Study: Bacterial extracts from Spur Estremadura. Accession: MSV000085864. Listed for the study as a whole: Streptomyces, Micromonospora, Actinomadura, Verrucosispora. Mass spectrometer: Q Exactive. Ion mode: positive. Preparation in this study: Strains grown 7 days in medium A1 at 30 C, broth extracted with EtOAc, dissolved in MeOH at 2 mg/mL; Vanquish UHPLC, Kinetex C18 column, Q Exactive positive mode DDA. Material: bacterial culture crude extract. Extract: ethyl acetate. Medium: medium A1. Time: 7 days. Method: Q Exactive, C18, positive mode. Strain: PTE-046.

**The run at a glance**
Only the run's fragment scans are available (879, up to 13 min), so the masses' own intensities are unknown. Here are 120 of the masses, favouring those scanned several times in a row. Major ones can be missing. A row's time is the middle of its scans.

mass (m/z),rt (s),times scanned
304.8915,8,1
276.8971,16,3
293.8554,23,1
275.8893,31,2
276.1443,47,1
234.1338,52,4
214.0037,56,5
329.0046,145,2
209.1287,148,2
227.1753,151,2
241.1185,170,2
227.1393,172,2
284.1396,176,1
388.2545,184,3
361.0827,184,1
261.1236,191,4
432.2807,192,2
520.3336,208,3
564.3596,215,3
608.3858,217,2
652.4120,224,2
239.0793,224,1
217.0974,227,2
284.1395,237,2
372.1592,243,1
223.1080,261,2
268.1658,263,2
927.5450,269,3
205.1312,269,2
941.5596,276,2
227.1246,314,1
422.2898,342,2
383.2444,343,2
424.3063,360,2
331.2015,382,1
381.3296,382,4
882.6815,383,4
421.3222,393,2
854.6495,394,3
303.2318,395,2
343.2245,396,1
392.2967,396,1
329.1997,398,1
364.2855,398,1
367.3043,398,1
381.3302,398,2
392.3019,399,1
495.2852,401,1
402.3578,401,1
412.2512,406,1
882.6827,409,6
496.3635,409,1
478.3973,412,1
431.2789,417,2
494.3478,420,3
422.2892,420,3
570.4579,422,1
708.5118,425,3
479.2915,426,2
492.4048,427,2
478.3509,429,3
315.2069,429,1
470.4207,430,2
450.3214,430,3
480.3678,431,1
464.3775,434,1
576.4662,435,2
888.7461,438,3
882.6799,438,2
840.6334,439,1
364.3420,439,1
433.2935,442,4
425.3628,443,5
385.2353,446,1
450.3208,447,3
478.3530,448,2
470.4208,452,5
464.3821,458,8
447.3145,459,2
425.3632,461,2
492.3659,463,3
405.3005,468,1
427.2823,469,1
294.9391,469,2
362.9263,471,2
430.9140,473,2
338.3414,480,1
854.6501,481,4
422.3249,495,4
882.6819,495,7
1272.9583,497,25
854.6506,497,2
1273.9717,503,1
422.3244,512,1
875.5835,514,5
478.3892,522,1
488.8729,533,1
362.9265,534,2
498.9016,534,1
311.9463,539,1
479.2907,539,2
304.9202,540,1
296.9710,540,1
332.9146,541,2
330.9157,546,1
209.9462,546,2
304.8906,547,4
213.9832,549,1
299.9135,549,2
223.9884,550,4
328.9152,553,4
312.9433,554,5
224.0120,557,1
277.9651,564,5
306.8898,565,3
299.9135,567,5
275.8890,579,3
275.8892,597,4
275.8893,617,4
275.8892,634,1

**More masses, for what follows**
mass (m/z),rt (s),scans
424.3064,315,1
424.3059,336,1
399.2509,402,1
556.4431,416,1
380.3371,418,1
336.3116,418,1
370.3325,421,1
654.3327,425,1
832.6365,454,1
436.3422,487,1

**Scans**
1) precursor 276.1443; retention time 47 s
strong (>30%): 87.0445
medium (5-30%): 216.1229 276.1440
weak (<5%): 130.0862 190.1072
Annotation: [M+H]+ of C12H21NO6, probably 2-[bis(2-acetyloxyethyl)amino]ethyl acetate, CC(=O)OCCN(CCOC(C)=O)CCOC(C)=O. (p = 0.76).
Peak formulas, by exact mass: 276.1440 = C12H22NO6+ precursor; 216.1229 = C10H18NO4+ (*CCN(CCOC(C)=O)CCOC(C)=O); 87.0445 = C4H7O2+ (*CCOC(C)=O)
Chance of each structure for C12H21NO6 [M+H]+: 2-[bis(2-acetyloxyethyl)amino]ethyl acetate, CC(=O)OCCN(CCOC(C)=O)CCOC(C)=O: 0.76; something else: 0.24

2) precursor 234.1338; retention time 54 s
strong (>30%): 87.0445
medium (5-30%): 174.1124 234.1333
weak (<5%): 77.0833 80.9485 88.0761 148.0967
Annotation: [M+H]+ of C10H19NO5; best candidate, uncertain: 2-[2-acetyloxyethyl(2-hydroxyethyl)amino]ethyl acetate, CC(=O)OCCN(CCO)CCOC(C)=O. (p = 0.64).
Peak formulas, by exact mass: 234.1333 = C10H20NO5+ precursor; 174.1124 = C8H16NO3+; 87.0445 = C4H7O2+
Chance of each structure for C10H19NO5 [M+H]+: 2-[2-acetyloxyethyl(2-hydroxyethyl)amino]ethyl acetate, CC(=O)OCCN(CCO)CCOC(C)=O: 0.64; something else: 0.36

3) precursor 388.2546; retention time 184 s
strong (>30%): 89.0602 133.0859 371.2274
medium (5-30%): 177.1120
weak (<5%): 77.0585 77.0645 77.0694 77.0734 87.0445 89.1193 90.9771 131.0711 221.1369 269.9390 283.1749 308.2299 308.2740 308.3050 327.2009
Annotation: Best structure, with high confidence: Octaethylene glycol, OCCOCCOCCOCCOCCOCCOCCOCCO (C16H34O9, [M+NH4]+). (p = 0.91). Class: Organooxygen compounds.
Peak formulas, by exact mass: 371.2274 = C16H35O9+; 177.1120 = C8H17O4+ (*CCOCCOCCOCCO); 133.0859 = C6H13O3+ (*CCOCCOCCO); 89.0602 = C4H9O2+ (*CCOCCO)
Chance of each structure for C16H34O9 [M+NH4]+: Octaethylene glycol, OCCOCCOCCOCCOCCOCCOCCOCCO: 0.91; something else: 0.09

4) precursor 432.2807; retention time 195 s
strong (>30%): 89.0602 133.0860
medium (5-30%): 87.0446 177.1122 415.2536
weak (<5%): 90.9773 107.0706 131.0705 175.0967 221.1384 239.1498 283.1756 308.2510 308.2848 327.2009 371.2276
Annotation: [M+NH4]+ of C18H38O10, probably Nonaethylene glycol, OCCOCCOCCOCCOCCOCCOCCOCCOCCO. (p = 0.88). Class: Organooxygen compounds.
Peak formulas, by exact mass: 415.2536 = C18H39O10+; 177.1122 = C8H17O4+ (*CCOCCOCCOCCO); 133.0860 = C6H13O3+ (*CCOCCOCCO); 89.0602 = C4H9O2+ (*CCOCCO); 87.0446 = C4H7O2+
Chance of each structure for C18H38O10 [M+NH4]+: Nonaethylene glycol, OCCOCCOCCOCCOCCOCCOCCOCCOCCO: 0.88; something else: 0.12

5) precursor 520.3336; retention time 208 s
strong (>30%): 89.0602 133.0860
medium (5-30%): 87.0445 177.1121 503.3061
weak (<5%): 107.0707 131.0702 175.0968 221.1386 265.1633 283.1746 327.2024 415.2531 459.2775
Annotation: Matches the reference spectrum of undecaethylene glycol. Formula C22H46O12, ion [M+NH4]+, structure OCCOCCOCCOCCOCCOCCOCCOCCOCCOCCOCCO. (Organic oxygen compounds / Organooxygen compounds).
Peak formulas, by exact mass: 503.3061 = C22H47O12+; 221.1386 = C10H21O5+ (*CCOCCOCCOCCOCCO); 177.1121 = C8H17O4+ (*CCOCCOCCOCCO); 175.0968 = C8H15O4+; 133.0860 = C6H13O3+ (*CCOCCOCCO); 131.0702 = C6H11O3+; 89.0602 = C4H9O2+ (*CCOCCO); 87.0445 = C4H7O2+

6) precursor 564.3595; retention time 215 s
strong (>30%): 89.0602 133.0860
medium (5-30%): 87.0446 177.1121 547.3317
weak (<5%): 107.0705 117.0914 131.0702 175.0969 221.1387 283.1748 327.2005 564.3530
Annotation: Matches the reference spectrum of dodecaethylene glycol. Formula C24H50O13, ion [M+NH4]+, structure OCCOCCOCCOCCOCCOCCOCCOCCOCCOCCOCCOCCO.
Peak formulas, by exact mass: 547.3317 = C24H51O13+; 221.1387 = C10H21O5+ (*CCOCCOCCOCCOCCO); 177.1121 = C8H17O4+ (*CCOCCOCCOCCO); 175.0969 = C8H15O4+; 133.0860 = C6H13O3+ (*CCOCCOCCO); 131.0702 = C6H11O3+; 117.0914 = C6H13O2+; 89.0602 = C4H9O2+ (*CCOCCO); 87.0446 = C4H7O2+

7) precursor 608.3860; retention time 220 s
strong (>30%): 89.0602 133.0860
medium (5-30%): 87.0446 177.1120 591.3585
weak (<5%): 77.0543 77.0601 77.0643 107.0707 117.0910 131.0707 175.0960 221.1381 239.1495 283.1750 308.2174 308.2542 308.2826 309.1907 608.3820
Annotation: Tentative: HO-PEG13-OH (C26H54O14, [M+NH4]+), C(COCCOCCOCCOCCOCCOCCOCCOCCOCCOCCO)OCCOCCO, or a close isomer.
Peak formulas, by exact mass: 608.3820 = C26H58NO14+ precursor; 309.1907 = C14H29O7+; 221.1381 = C10H21O5+; 177.1120 = C8H17O4+; 133.0860 = C6H13O3+; 117.0910 = C6H13O2+; 89.0602 = C4H9O2+; 87.0446 = C4H7O2+

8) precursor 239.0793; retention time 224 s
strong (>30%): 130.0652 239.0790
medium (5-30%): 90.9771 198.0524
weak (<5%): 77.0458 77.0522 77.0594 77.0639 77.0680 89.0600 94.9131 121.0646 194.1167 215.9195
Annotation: [M+Na]+ of C12H12N2O2; best candidate, uncertain: N-Acetyl-beta-oxotryptamine, CC(=O)NCC(=O)c1c[nH]c2ccccc12. This ion alone may not settle the call. (p = 0.66).
Peak formulas, by exact mass: 239.0790 = C12H12N2NaO2+ precursor; 198.0524 = C10H9NNaO2+; 130.0652 = C9H8N+; 121.0646 = C8H9O+

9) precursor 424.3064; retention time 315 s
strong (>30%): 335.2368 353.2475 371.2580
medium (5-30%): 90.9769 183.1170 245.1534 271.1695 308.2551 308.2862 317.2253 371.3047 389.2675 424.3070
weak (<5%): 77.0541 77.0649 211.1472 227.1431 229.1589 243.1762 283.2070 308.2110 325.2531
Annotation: [M+NH4]+ of C24H38O5; best candidate, uncertain: 3-alpha-7-beta-12-keto, CC(CCC(=O)O)C1CCC2C3C(O)CC4CC(O)CCC4(C)C3CC(=O)C12C. (p = 0.56). Class: Steroids and steroid derivatives.
Peak formulas, by exact mass: 424.3070 = C24H42NO5+ precursor; 371.2580 = C24H35O3+; 353.2475 = C24H33O2+; 335.2368 = C24H31O+; 325.2531 = C23H33O+; 229.1589 = C16H21O+; 183.1170 = C14H15+
Chance of each structure for C24H38O5 [M+NH4]+: 3-alpha-7-beta-12-keto, CC(CCC(=O)O)C1CCC2C3C(O)CC4CC(O)CCC4(C)C3CC(=O)C12C: 0.56; 7-Ketodeoxycholic acid, CC(CCC(=O)O)C1CCC2C3C(=O)CC4CC(O)CCC4(C)C3CC(O)C12C: 0.09; 3beta,7alpha,12alpha-Trihydroxychol-5-en-24-oic Acid, CC(CCC(=O)O)C1CCC2C3C(O)C=C4CC(O)CCC4(C)C3CC(O)C12C: 0.07; 3-Dehydrocholic acid, CC(CCC(=O)O)C1CCC2C3C(O)CC4CC(=O)CCC4(C)C3CC(O)C12C: 0.04; something else: 0.24

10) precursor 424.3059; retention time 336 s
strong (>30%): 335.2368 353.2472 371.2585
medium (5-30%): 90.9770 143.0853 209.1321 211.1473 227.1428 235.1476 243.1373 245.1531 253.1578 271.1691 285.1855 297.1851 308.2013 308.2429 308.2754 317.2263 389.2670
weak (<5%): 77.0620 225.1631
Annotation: [M+NH4]+ of C24H38O5; best candidate, uncertain: 7-Ketodeoxycholic acid, CC(CCC(=O)O)C1CCC2C3C(=O)CC4CC(O)CCC4(C)C3CC(O)C12C. (p = 0.64). Class: Steroids and steroid derivatives.
Peak formulas, by exact mass: 371.2585 = C24H35O3+; 353.2472 = C24H33O2+; 335.2368 = C24H31O+; 308.2429 = C15H34NO5+; 308.2013 = C21H26NO+; 227.1428 = C16H19O+; 209.1321 = C16H17+; 143.0853 = C11H11+
Chance of each structure for C24H38O5 [M+NH4]+: 7-Ketodeoxycholic acid, CC(CCC(=O)O)C1CCC2C3C(=O)CC4CC(O)CCC4(C)C3CC(O)C12C: 0.64; something else: 0.36

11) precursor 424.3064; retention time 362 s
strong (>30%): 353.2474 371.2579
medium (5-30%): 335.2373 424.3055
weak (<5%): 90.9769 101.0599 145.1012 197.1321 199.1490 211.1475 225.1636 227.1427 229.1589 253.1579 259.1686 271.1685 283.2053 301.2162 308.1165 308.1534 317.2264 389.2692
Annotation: Likely 3-Dehydrocholic acid, CC(CCC(=O)O)C1CCC2C3C(O)CC4CC(=O)CCC4(C)C3CC(O)C12C or a close isomer (C24H38O5, [M+NH4]+). (p = 0.87). Class: Steroids and steroid derivatives.
Peak formulas, by exact mass: 424.3055 = C24H42NO5+ precursor; 371.2579 = C24H35O3+; 353.2474 = C24H33O2+; 335.2373 = C24H31O+
Chance of each structure for C24H38O5 [M+NH4]+: 3-Dehydrocholic acid, CC(CCC(=O)O)C1CCC2C3C(O)CC4CC(=O)CCC4(C)C3CC(O)C12C: 0.29; something else: 0.71

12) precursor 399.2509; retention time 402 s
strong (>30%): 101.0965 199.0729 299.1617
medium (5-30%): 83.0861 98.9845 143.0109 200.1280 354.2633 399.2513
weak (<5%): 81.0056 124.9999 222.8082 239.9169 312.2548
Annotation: Tri(butoxyethyl)phosphate, C18H39O7P, [M+H]+, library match (level 2). SMILES CCCCOCCOP(=O)(OCCOCCCC)OCCOCCCC. Class: Organic phosphoric acids and derivatives.
Peak formulas, by exact mass: 399.2513 = C18H40O7P+ precursor; 299.1617 = C12H28O6P+ (*OP(=O)(OCCOCCCC)OCCOCCCC); 199.0729 = C6H16O5P+; 143.0109 = C2H8O5P+; 124.9999 = C2H6O4P+; 101.0965 = C6H13O+ (*CCOCCCC); 98.9845 = H4O4P+; 83.0861 = C6H11+

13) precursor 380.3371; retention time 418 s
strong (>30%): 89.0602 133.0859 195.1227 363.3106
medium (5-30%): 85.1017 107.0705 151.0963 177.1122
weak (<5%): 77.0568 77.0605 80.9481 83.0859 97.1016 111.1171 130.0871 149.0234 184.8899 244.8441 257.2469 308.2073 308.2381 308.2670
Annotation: Likely 3,6,9,12-Tetraoxatetracosan-1-ol, CCCCCCCCCCCCOCCOCCOCCOCCO or a close isomer (C20H42O5, [M+NH4]+). (p = 0.73).
Peak formulas, by exact mass: 363.3106 = C20H43O5+; 195.1227 = C8H19O5+; 151.0963 = C6H15O4+; 107.0705 = C4H11O3+; 85.1017 = C6H13+

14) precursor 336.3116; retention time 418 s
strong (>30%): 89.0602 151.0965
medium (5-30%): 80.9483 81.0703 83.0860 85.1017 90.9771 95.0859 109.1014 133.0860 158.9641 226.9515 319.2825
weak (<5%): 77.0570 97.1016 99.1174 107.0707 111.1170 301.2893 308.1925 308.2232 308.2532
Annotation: Likely Triethylene Glycol Monododecyl Ether, CCCCCCCCCCCCOCCOCCOCCO or a close isomer (C18H38O4, [M+NH4]+). (p = 0.70). Class: Organooxygen compounds.
Peak formulas, by exact mass: 151.0965 = C6H15O4+; 109.1014 = C8H13+; 107.0707 = C4H11O3+; 97.1016 = C7H13+; 95.0859 = C7H11+; 85.1017 = C6H13+; 83.0860 = C6H11+; 81.0703 = C6H9+

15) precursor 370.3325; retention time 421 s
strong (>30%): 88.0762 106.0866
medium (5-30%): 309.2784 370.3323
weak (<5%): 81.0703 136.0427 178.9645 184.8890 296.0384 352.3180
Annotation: Probably FA 18:1 amide of diethanolamine, C22H43NO3, as [M+H]+. (p = 0.77).
Peak formulas, by exact mass: 370.3323 = C22H44NO3+ precursor; 309.2784 = C20H37O2+; 106.0866 = C4H12NO2+; 88.0762 = C4H10NO+

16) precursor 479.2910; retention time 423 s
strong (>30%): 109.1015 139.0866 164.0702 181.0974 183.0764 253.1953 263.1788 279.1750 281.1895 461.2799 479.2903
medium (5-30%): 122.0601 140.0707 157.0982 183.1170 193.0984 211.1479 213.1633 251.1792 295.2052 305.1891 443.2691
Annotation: C29H38N2O4, [M+H]+: Ikarugamycin or an isomer (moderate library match). CCC1C(C)CC2C1C=CC1C3CC=CC(=O)NCCCc4[nH]c(O)c(c4O)C(=O)C=CC3CC12.
Peak formulas, by exact mass: 479.2903 = C29H39N2O4+ precursor; 461.2799 = C29H37N2O3+; 295.2052 = C21H27O+; 281.1895 = C20H25O+; 279.1750 = C20H23O+; 253.1953 = C19H25+; 211.1479 = C16H19+; 193.0984 = C10H13N2O2+; 183.1170 = C14H15+; 183.0764 = C8H11N2O3+; 181.0974 = C9H13N2O2+; 164.0702 = C9H10NO2+; 157.0982 = C7H13N2O2+; 140.0707 = C7H10NO2+; 139.0866 = C7H11N2O+; 122.0601 = C7H8NO+; 109.1015 = C8H13+

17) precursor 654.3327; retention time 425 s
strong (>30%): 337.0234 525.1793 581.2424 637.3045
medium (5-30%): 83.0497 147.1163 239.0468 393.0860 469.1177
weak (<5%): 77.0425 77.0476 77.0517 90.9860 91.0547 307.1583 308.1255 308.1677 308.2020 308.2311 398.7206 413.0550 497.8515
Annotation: [M+NH4]+ of C33H50O8P2; best candidate, uncertain: CC(C)(C)c1ccc(OP2(=O)OCC3(CO2)COP(=O)(Oc2ccc(C(C)(C)C)cc2C(C)(C)C)OC3)c(C(C)(C)C)c1. (p = 0.66). Class: Organic phosphoric acids and derivatives.
Peak formulas, by exact mass: 637.3045 = C33H51O8P2+; 581.2424 = C29H43O8P2+; 525.1793 = C25H35O8P2+; 469.1177 = C21H27O8P2+; 393.0860 = C15H23O8P2+; 337.0234 = C11H15O8P2+; 308.2020 = C21H26NO+; 239.0468 = C11H12O4P+; 147.1163 = C11H15+; 83.0497 = C5H7O+
Chance of each structure for C33H50O8P2 [M+NH4]+: CC(C)(C)c1ccc(OP2(=O)OCC3(CO2)COP(=O)(Oc2ccc(C(C)(C)C)cc2C(C)(C)C)OC3)c(C(C)(C)C)c1: 0.66; something else: 0.34

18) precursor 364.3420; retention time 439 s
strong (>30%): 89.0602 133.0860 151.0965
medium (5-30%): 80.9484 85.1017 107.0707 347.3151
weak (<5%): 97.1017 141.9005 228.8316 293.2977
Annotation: Tentatively 2-[2-(2-tetradecoxyethoxy)ethoxy]ethanol, CCCCCCCCCCCCCCOCCOCCOCCO or a related isomer (C20H42O4, [M+NH4]+). (p = 0.61). Class: Organooxygen compounds.
Peak formulas, by exact mass: 347.3151 = C20H43O4+; 151.0965 = C6H15O4+; 107.0707 = C4H11O3+; 85.1017 = C6H13+

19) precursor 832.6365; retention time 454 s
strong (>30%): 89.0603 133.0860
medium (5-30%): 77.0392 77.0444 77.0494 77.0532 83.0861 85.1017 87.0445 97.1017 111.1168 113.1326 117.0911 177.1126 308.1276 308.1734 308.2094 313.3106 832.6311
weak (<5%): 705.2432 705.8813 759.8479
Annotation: Tentatively CCCCCCCCCCCCCCCCOCCOCCOCCOCCOCCOCCOCCOCCOCCOCCOCCOCCOCCO or a related isomer (C42H86O14, [M+NH4]+). (p = 0.51). Class: Organooxygen compounds.
Peak formulas, by exact mass: 832.6311 = C42H90NO14+ precursor; 313.3106 = C20H41O2+; 177.1126 = C8H17O4+; 133.0860 = C6H13O3+; 117.0911 = C6H13O2+; 113.1326 = C8H17+; 111.1168 = C8H15+; 97.1017 = C7H13+; 89.0603 = C4H9O2+; 87.0445 = C4H7O2+; 85.1017 = C6H13+; 83.0861 = C6H11+; 77.0392 = C6H5+

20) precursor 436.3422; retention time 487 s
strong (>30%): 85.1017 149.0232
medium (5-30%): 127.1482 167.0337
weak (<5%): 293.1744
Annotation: Likely Diisononyl phthalate, CC(C)CCCCCCOC(=O)c1ccccc1C(=O)OCCCCCCC(C)C or a close isomer (C26H42O4, [M+NH4]+). (p = 0.75). Class: Benzene and substituted derivatives.
Peak formulas, by exact mass: 293.1744 = C17H25O4+; 167.0337 = C8H7O4+; 149.0232 = C8H5O3+; 127.1482 = C9H19+; 85.1017 = C6H13+

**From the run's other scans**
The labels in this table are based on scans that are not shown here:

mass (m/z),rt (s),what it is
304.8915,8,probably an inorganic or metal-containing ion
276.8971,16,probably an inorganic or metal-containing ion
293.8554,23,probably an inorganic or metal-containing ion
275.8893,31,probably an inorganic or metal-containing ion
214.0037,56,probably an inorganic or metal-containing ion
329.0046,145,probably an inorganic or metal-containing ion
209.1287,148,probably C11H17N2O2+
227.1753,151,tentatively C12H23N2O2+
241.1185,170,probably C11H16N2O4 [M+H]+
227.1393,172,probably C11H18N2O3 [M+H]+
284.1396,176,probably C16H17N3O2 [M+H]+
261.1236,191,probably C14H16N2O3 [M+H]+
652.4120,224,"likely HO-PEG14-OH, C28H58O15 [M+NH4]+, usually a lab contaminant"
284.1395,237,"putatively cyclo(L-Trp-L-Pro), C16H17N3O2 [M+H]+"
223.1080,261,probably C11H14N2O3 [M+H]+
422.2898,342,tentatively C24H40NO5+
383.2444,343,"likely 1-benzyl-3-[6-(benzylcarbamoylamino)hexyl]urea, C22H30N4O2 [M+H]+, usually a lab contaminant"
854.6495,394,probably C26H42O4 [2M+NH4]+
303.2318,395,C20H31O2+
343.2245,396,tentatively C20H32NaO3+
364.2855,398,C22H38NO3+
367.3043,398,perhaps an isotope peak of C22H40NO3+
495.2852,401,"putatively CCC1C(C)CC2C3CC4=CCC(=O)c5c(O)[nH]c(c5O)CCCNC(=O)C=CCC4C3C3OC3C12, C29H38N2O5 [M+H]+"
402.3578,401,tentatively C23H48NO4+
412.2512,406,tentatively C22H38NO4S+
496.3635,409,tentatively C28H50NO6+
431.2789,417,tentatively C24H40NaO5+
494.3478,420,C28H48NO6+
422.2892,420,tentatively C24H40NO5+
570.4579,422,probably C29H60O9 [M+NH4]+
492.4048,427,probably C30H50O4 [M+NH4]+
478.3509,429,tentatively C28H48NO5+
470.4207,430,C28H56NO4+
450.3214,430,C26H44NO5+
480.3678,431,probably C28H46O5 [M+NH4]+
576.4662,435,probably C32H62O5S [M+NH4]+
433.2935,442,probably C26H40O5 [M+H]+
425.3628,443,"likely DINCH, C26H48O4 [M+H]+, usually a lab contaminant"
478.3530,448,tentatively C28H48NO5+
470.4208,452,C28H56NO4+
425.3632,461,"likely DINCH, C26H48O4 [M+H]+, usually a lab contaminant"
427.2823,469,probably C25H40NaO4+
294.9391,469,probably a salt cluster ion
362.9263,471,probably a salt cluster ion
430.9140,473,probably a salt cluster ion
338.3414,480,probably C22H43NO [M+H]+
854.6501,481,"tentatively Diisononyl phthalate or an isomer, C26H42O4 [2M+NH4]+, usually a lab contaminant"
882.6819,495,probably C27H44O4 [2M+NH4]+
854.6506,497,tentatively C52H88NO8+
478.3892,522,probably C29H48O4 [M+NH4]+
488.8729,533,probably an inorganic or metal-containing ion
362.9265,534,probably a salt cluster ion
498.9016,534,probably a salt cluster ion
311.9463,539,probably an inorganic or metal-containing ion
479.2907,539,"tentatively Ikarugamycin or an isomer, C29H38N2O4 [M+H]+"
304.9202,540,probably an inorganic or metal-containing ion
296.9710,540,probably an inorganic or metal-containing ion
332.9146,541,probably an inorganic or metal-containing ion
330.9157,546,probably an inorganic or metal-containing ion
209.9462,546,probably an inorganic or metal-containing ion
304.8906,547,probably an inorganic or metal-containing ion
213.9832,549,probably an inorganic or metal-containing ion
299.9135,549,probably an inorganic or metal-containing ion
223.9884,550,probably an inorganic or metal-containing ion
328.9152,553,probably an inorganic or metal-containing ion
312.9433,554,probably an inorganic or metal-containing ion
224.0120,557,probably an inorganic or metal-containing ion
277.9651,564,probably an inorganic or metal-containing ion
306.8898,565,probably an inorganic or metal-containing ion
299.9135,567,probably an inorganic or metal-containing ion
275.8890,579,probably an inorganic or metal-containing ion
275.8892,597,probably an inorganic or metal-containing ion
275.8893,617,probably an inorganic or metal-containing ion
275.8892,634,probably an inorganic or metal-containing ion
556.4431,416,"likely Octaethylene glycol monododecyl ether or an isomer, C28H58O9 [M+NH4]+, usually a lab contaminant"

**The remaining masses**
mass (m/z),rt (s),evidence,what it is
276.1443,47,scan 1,"likely 2-[bis(2-acetyloxyethyl)amino]ethyl acetate, C12H21NO6 [M+H]+, usually a lab contaminant"
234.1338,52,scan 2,"tentatively 2-[2-acetyloxyethyl(2-hydroxyethyl)amino]ethyl acetate, C10H19NO5 [M+H]+"
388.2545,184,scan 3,"Octaethylene glycol, C16H34O9 [M+NH4]+, usually a lab contaminant"
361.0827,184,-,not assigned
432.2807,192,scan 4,"likely Nonaethylene glycol, C18H38O10 [M+NH4]+, usually a lab contaminant"
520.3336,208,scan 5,"putatively undecaethylene glycol, C22H46O12 [M+NH4]+, usually a lab contaminant"
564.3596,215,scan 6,"putatively dodecaethylene glycol, C24H50O13 [M+NH4]+, usually a lab contaminant"
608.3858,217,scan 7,"tentatively HO-PEG13-OH or an isomer, C26H54O14 [M+NH4]+, usually a lab contaminant"
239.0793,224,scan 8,"tentatively N-Acetyl-beta-oxotryptamine, C12H12N2O2 [M+Na]+"
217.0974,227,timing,probably [M+H]+ of the molecule that gives 239.0793 (tentatively N-Acetyl-beta-oxotryptamine)
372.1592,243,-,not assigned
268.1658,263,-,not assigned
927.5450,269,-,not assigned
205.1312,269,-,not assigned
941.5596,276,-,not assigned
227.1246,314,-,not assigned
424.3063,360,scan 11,"likely 3-Dehydrocholic acid or an isomer, C24H38O5 [M+NH4]+"
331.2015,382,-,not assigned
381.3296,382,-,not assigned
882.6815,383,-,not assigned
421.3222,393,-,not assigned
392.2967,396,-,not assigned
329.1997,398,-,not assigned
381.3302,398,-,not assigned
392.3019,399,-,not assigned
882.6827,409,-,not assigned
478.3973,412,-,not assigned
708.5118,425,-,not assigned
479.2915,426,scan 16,"tentatively Ikarugamycin or an isomer, C29H38N2O4 [M+H]+"
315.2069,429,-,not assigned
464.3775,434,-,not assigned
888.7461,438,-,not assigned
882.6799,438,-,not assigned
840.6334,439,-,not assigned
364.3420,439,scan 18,"tentatively 2-[2-(2-tetradecoxyethoxy)ethoxy]ethanol or an isomer, C20H42O4 [M+NH4]+, usually a lab contaminant"
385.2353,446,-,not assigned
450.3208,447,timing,probably [M+NH4]+ of the molecule that gives 433.2935 (C26H40O5)
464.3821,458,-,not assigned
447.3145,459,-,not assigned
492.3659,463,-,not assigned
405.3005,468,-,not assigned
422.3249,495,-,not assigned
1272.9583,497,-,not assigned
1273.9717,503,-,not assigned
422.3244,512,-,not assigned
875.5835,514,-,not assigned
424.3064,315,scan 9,"tentatively 3-alpha-7-beta-12-keto, C24H38O5 [M+NH4]+"
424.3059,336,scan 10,"tentatively 7-Ketodeoxycholic acid, C24H38O5 [M+NH4]+"
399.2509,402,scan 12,"putatively Tri(butoxyethyl)phosphate, C18H39O7P [M+H]+, usually a lab contaminant"
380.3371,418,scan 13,"likely 3,6,9,12-Tetraoxatetracosan-1-ol or an isomer, C20H42O5 [M+NH4]+, usually a lab contaminant"
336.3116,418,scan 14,"likely Triethylene Glycol Monododecyl Ether or an isomer, C18H38O4 [M+NH4]+, usually a lab contaminant"
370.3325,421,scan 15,"likely FA 18:1 amide of diethanolamine, C22H43NO3 [M+H]+, usually a lab contaminant"
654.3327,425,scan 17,"tentatively CC(C)(C)c1ccc(OP2(=O)OCC3(CO2)COP(=O)(Oc2ccc(C(C)(C)C)cc2C(C)(C)C)OC3)c(C(C)(C)C)c1, C33H50O8P2 [M+NH4]+, usually a lab contaminant"
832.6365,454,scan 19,"tentatively CCCCCCCCCCCCCCCCOCCOCCOCCOCCOCCOCCOCCOCCOCCOCCOCCOCCOCCO or an isomer, C42H86O14 [M+NH4]+, usually a lab contaminant"
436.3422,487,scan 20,"likely Diisononyl phthalate or an isomer, C26H42O4 [M+NH4]+, usually a lab contaminant"

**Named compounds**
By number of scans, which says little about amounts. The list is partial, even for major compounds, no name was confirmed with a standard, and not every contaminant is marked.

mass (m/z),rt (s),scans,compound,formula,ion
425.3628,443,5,"likely DINCH, usually a lab contaminant",C26H48O4,[M+H]+
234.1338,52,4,tentatively 2-[2-acetyloxyethyl(2-hydroxyethyl)amino]ethyl acetate,C10H19NO5,[M+H]+
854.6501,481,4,"tentatively Diisononyl phthalate or an isomer, usually a lab contaminant",C26H42O4,[2M+NH4]+
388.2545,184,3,"Octaethylene glycol, usually a lab contaminant",C16H34O9,[M+NH4]+
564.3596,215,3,"putatively dodecaethylene glycol, usually a lab contaminant",C24H50O13,[M+NH4]+
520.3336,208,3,"putatively undecaethylene glycol, usually a lab contaminant",C22H46O12,[M+NH4]+
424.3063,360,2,likely 3-Dehydrocholic acid or an isomer,C24H38O5,[M+NH4]+
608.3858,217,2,"tentatively HO-PEG13-OH or an isomer, usually a lab contaminant",C26H54O14,[M+NH4]+
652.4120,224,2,"likely HO-PEG14-OH, usually a lab contaminant",C28H58O15,[M+NH4]+
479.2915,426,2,tentatively Ikarugamycin or an isomer,C29H38N2O4,[M+H]+
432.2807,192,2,"likely Nonaethylene glycol, usually a lab contaminant",C18H38O10,[M+NH4]+
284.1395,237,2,putatively cyclo(L-Trp-L-Pro),C16H17N3O2,[M+H]+
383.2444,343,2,"likely 1-benzyl-3-[6-(benzylcarbamoylamino)hexyl]urea, usually a lab contaminant",C22H30N4O2,[M+H]+
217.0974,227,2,tentatively N-Acetyl-beta-oxotryptamine,C12H12N2O2,probably [M+H]+
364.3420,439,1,"tentatively 2-[2-(2-tetradecoxyethoxy)ethoxy]ethanol or an isomer, usually a lab contaminant",C20H42O4,[M+NH4]+
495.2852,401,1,putatively CCC1C(C)CC2C3CC4=CCC(=O)c5c(O)[nH]c(c5O)CCCNC(=O)C=CCC4C3C3OC3C12,C29H38N2O5,[M+H]+
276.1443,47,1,"likely 2-[bis(2-acetyloxyethyl)amino]ethyl acetate, usually a lab contaminant",C12H21NO6,[M+H]+
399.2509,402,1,"putatively Tri(butoxyethyl)phosphate, usually a lab contaminant",C18H39O7P,[M+H]+
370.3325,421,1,"likely FA 18:1 amide of diethanolamine, usually a lab contaminant",C22H43NO3,[M+H]+
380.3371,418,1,"likely 3,6,9,12-Tetraoxatetracosan-1-ol or an isomer, usually a lab contaminant",C20H42O5,[M+NH4]+
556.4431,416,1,"likely Octaethylene glycol monododecyl ether or an isomer, usually a lab contaminant",C28H58O9,[M+NH4]+
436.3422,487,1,"likely Diisononyl phthalate or an isomer, usually a lab contaminant",C26H42O4,[M+NH4]+
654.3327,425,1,"tentatively CC(C)(C)c1ccc(OP2(=O)OCC3(CO2)COP(=O)(Oc2ccc(C(C)(C)C)cc2C(C)(C)C)OC3)c(C(C)(C)C)c1, usually a lab contaminant",C33H50O8P2,[M+NH4]+
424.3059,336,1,tentatively 7-Ketodeoxycholic acid,C24H38O5,[M+NH4]+
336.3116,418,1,"likely Triethylene Glycol Monododecyl Ether or an isomer, usually a lab contaminant",C18H38O4,[M+NH4]+
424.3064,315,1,tentatively 3-alpha-7-beta-12-keto,C24H38O5,[M+NH4]+
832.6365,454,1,"tentatively CCCCCCCCCCCCCCCCOCCOCCOCCOCCOCCOCCOCCOCCOCCOCCOCCOCCOCCO or an isomer, usually a lab contaminant",C42H86O14,[M+NH4]+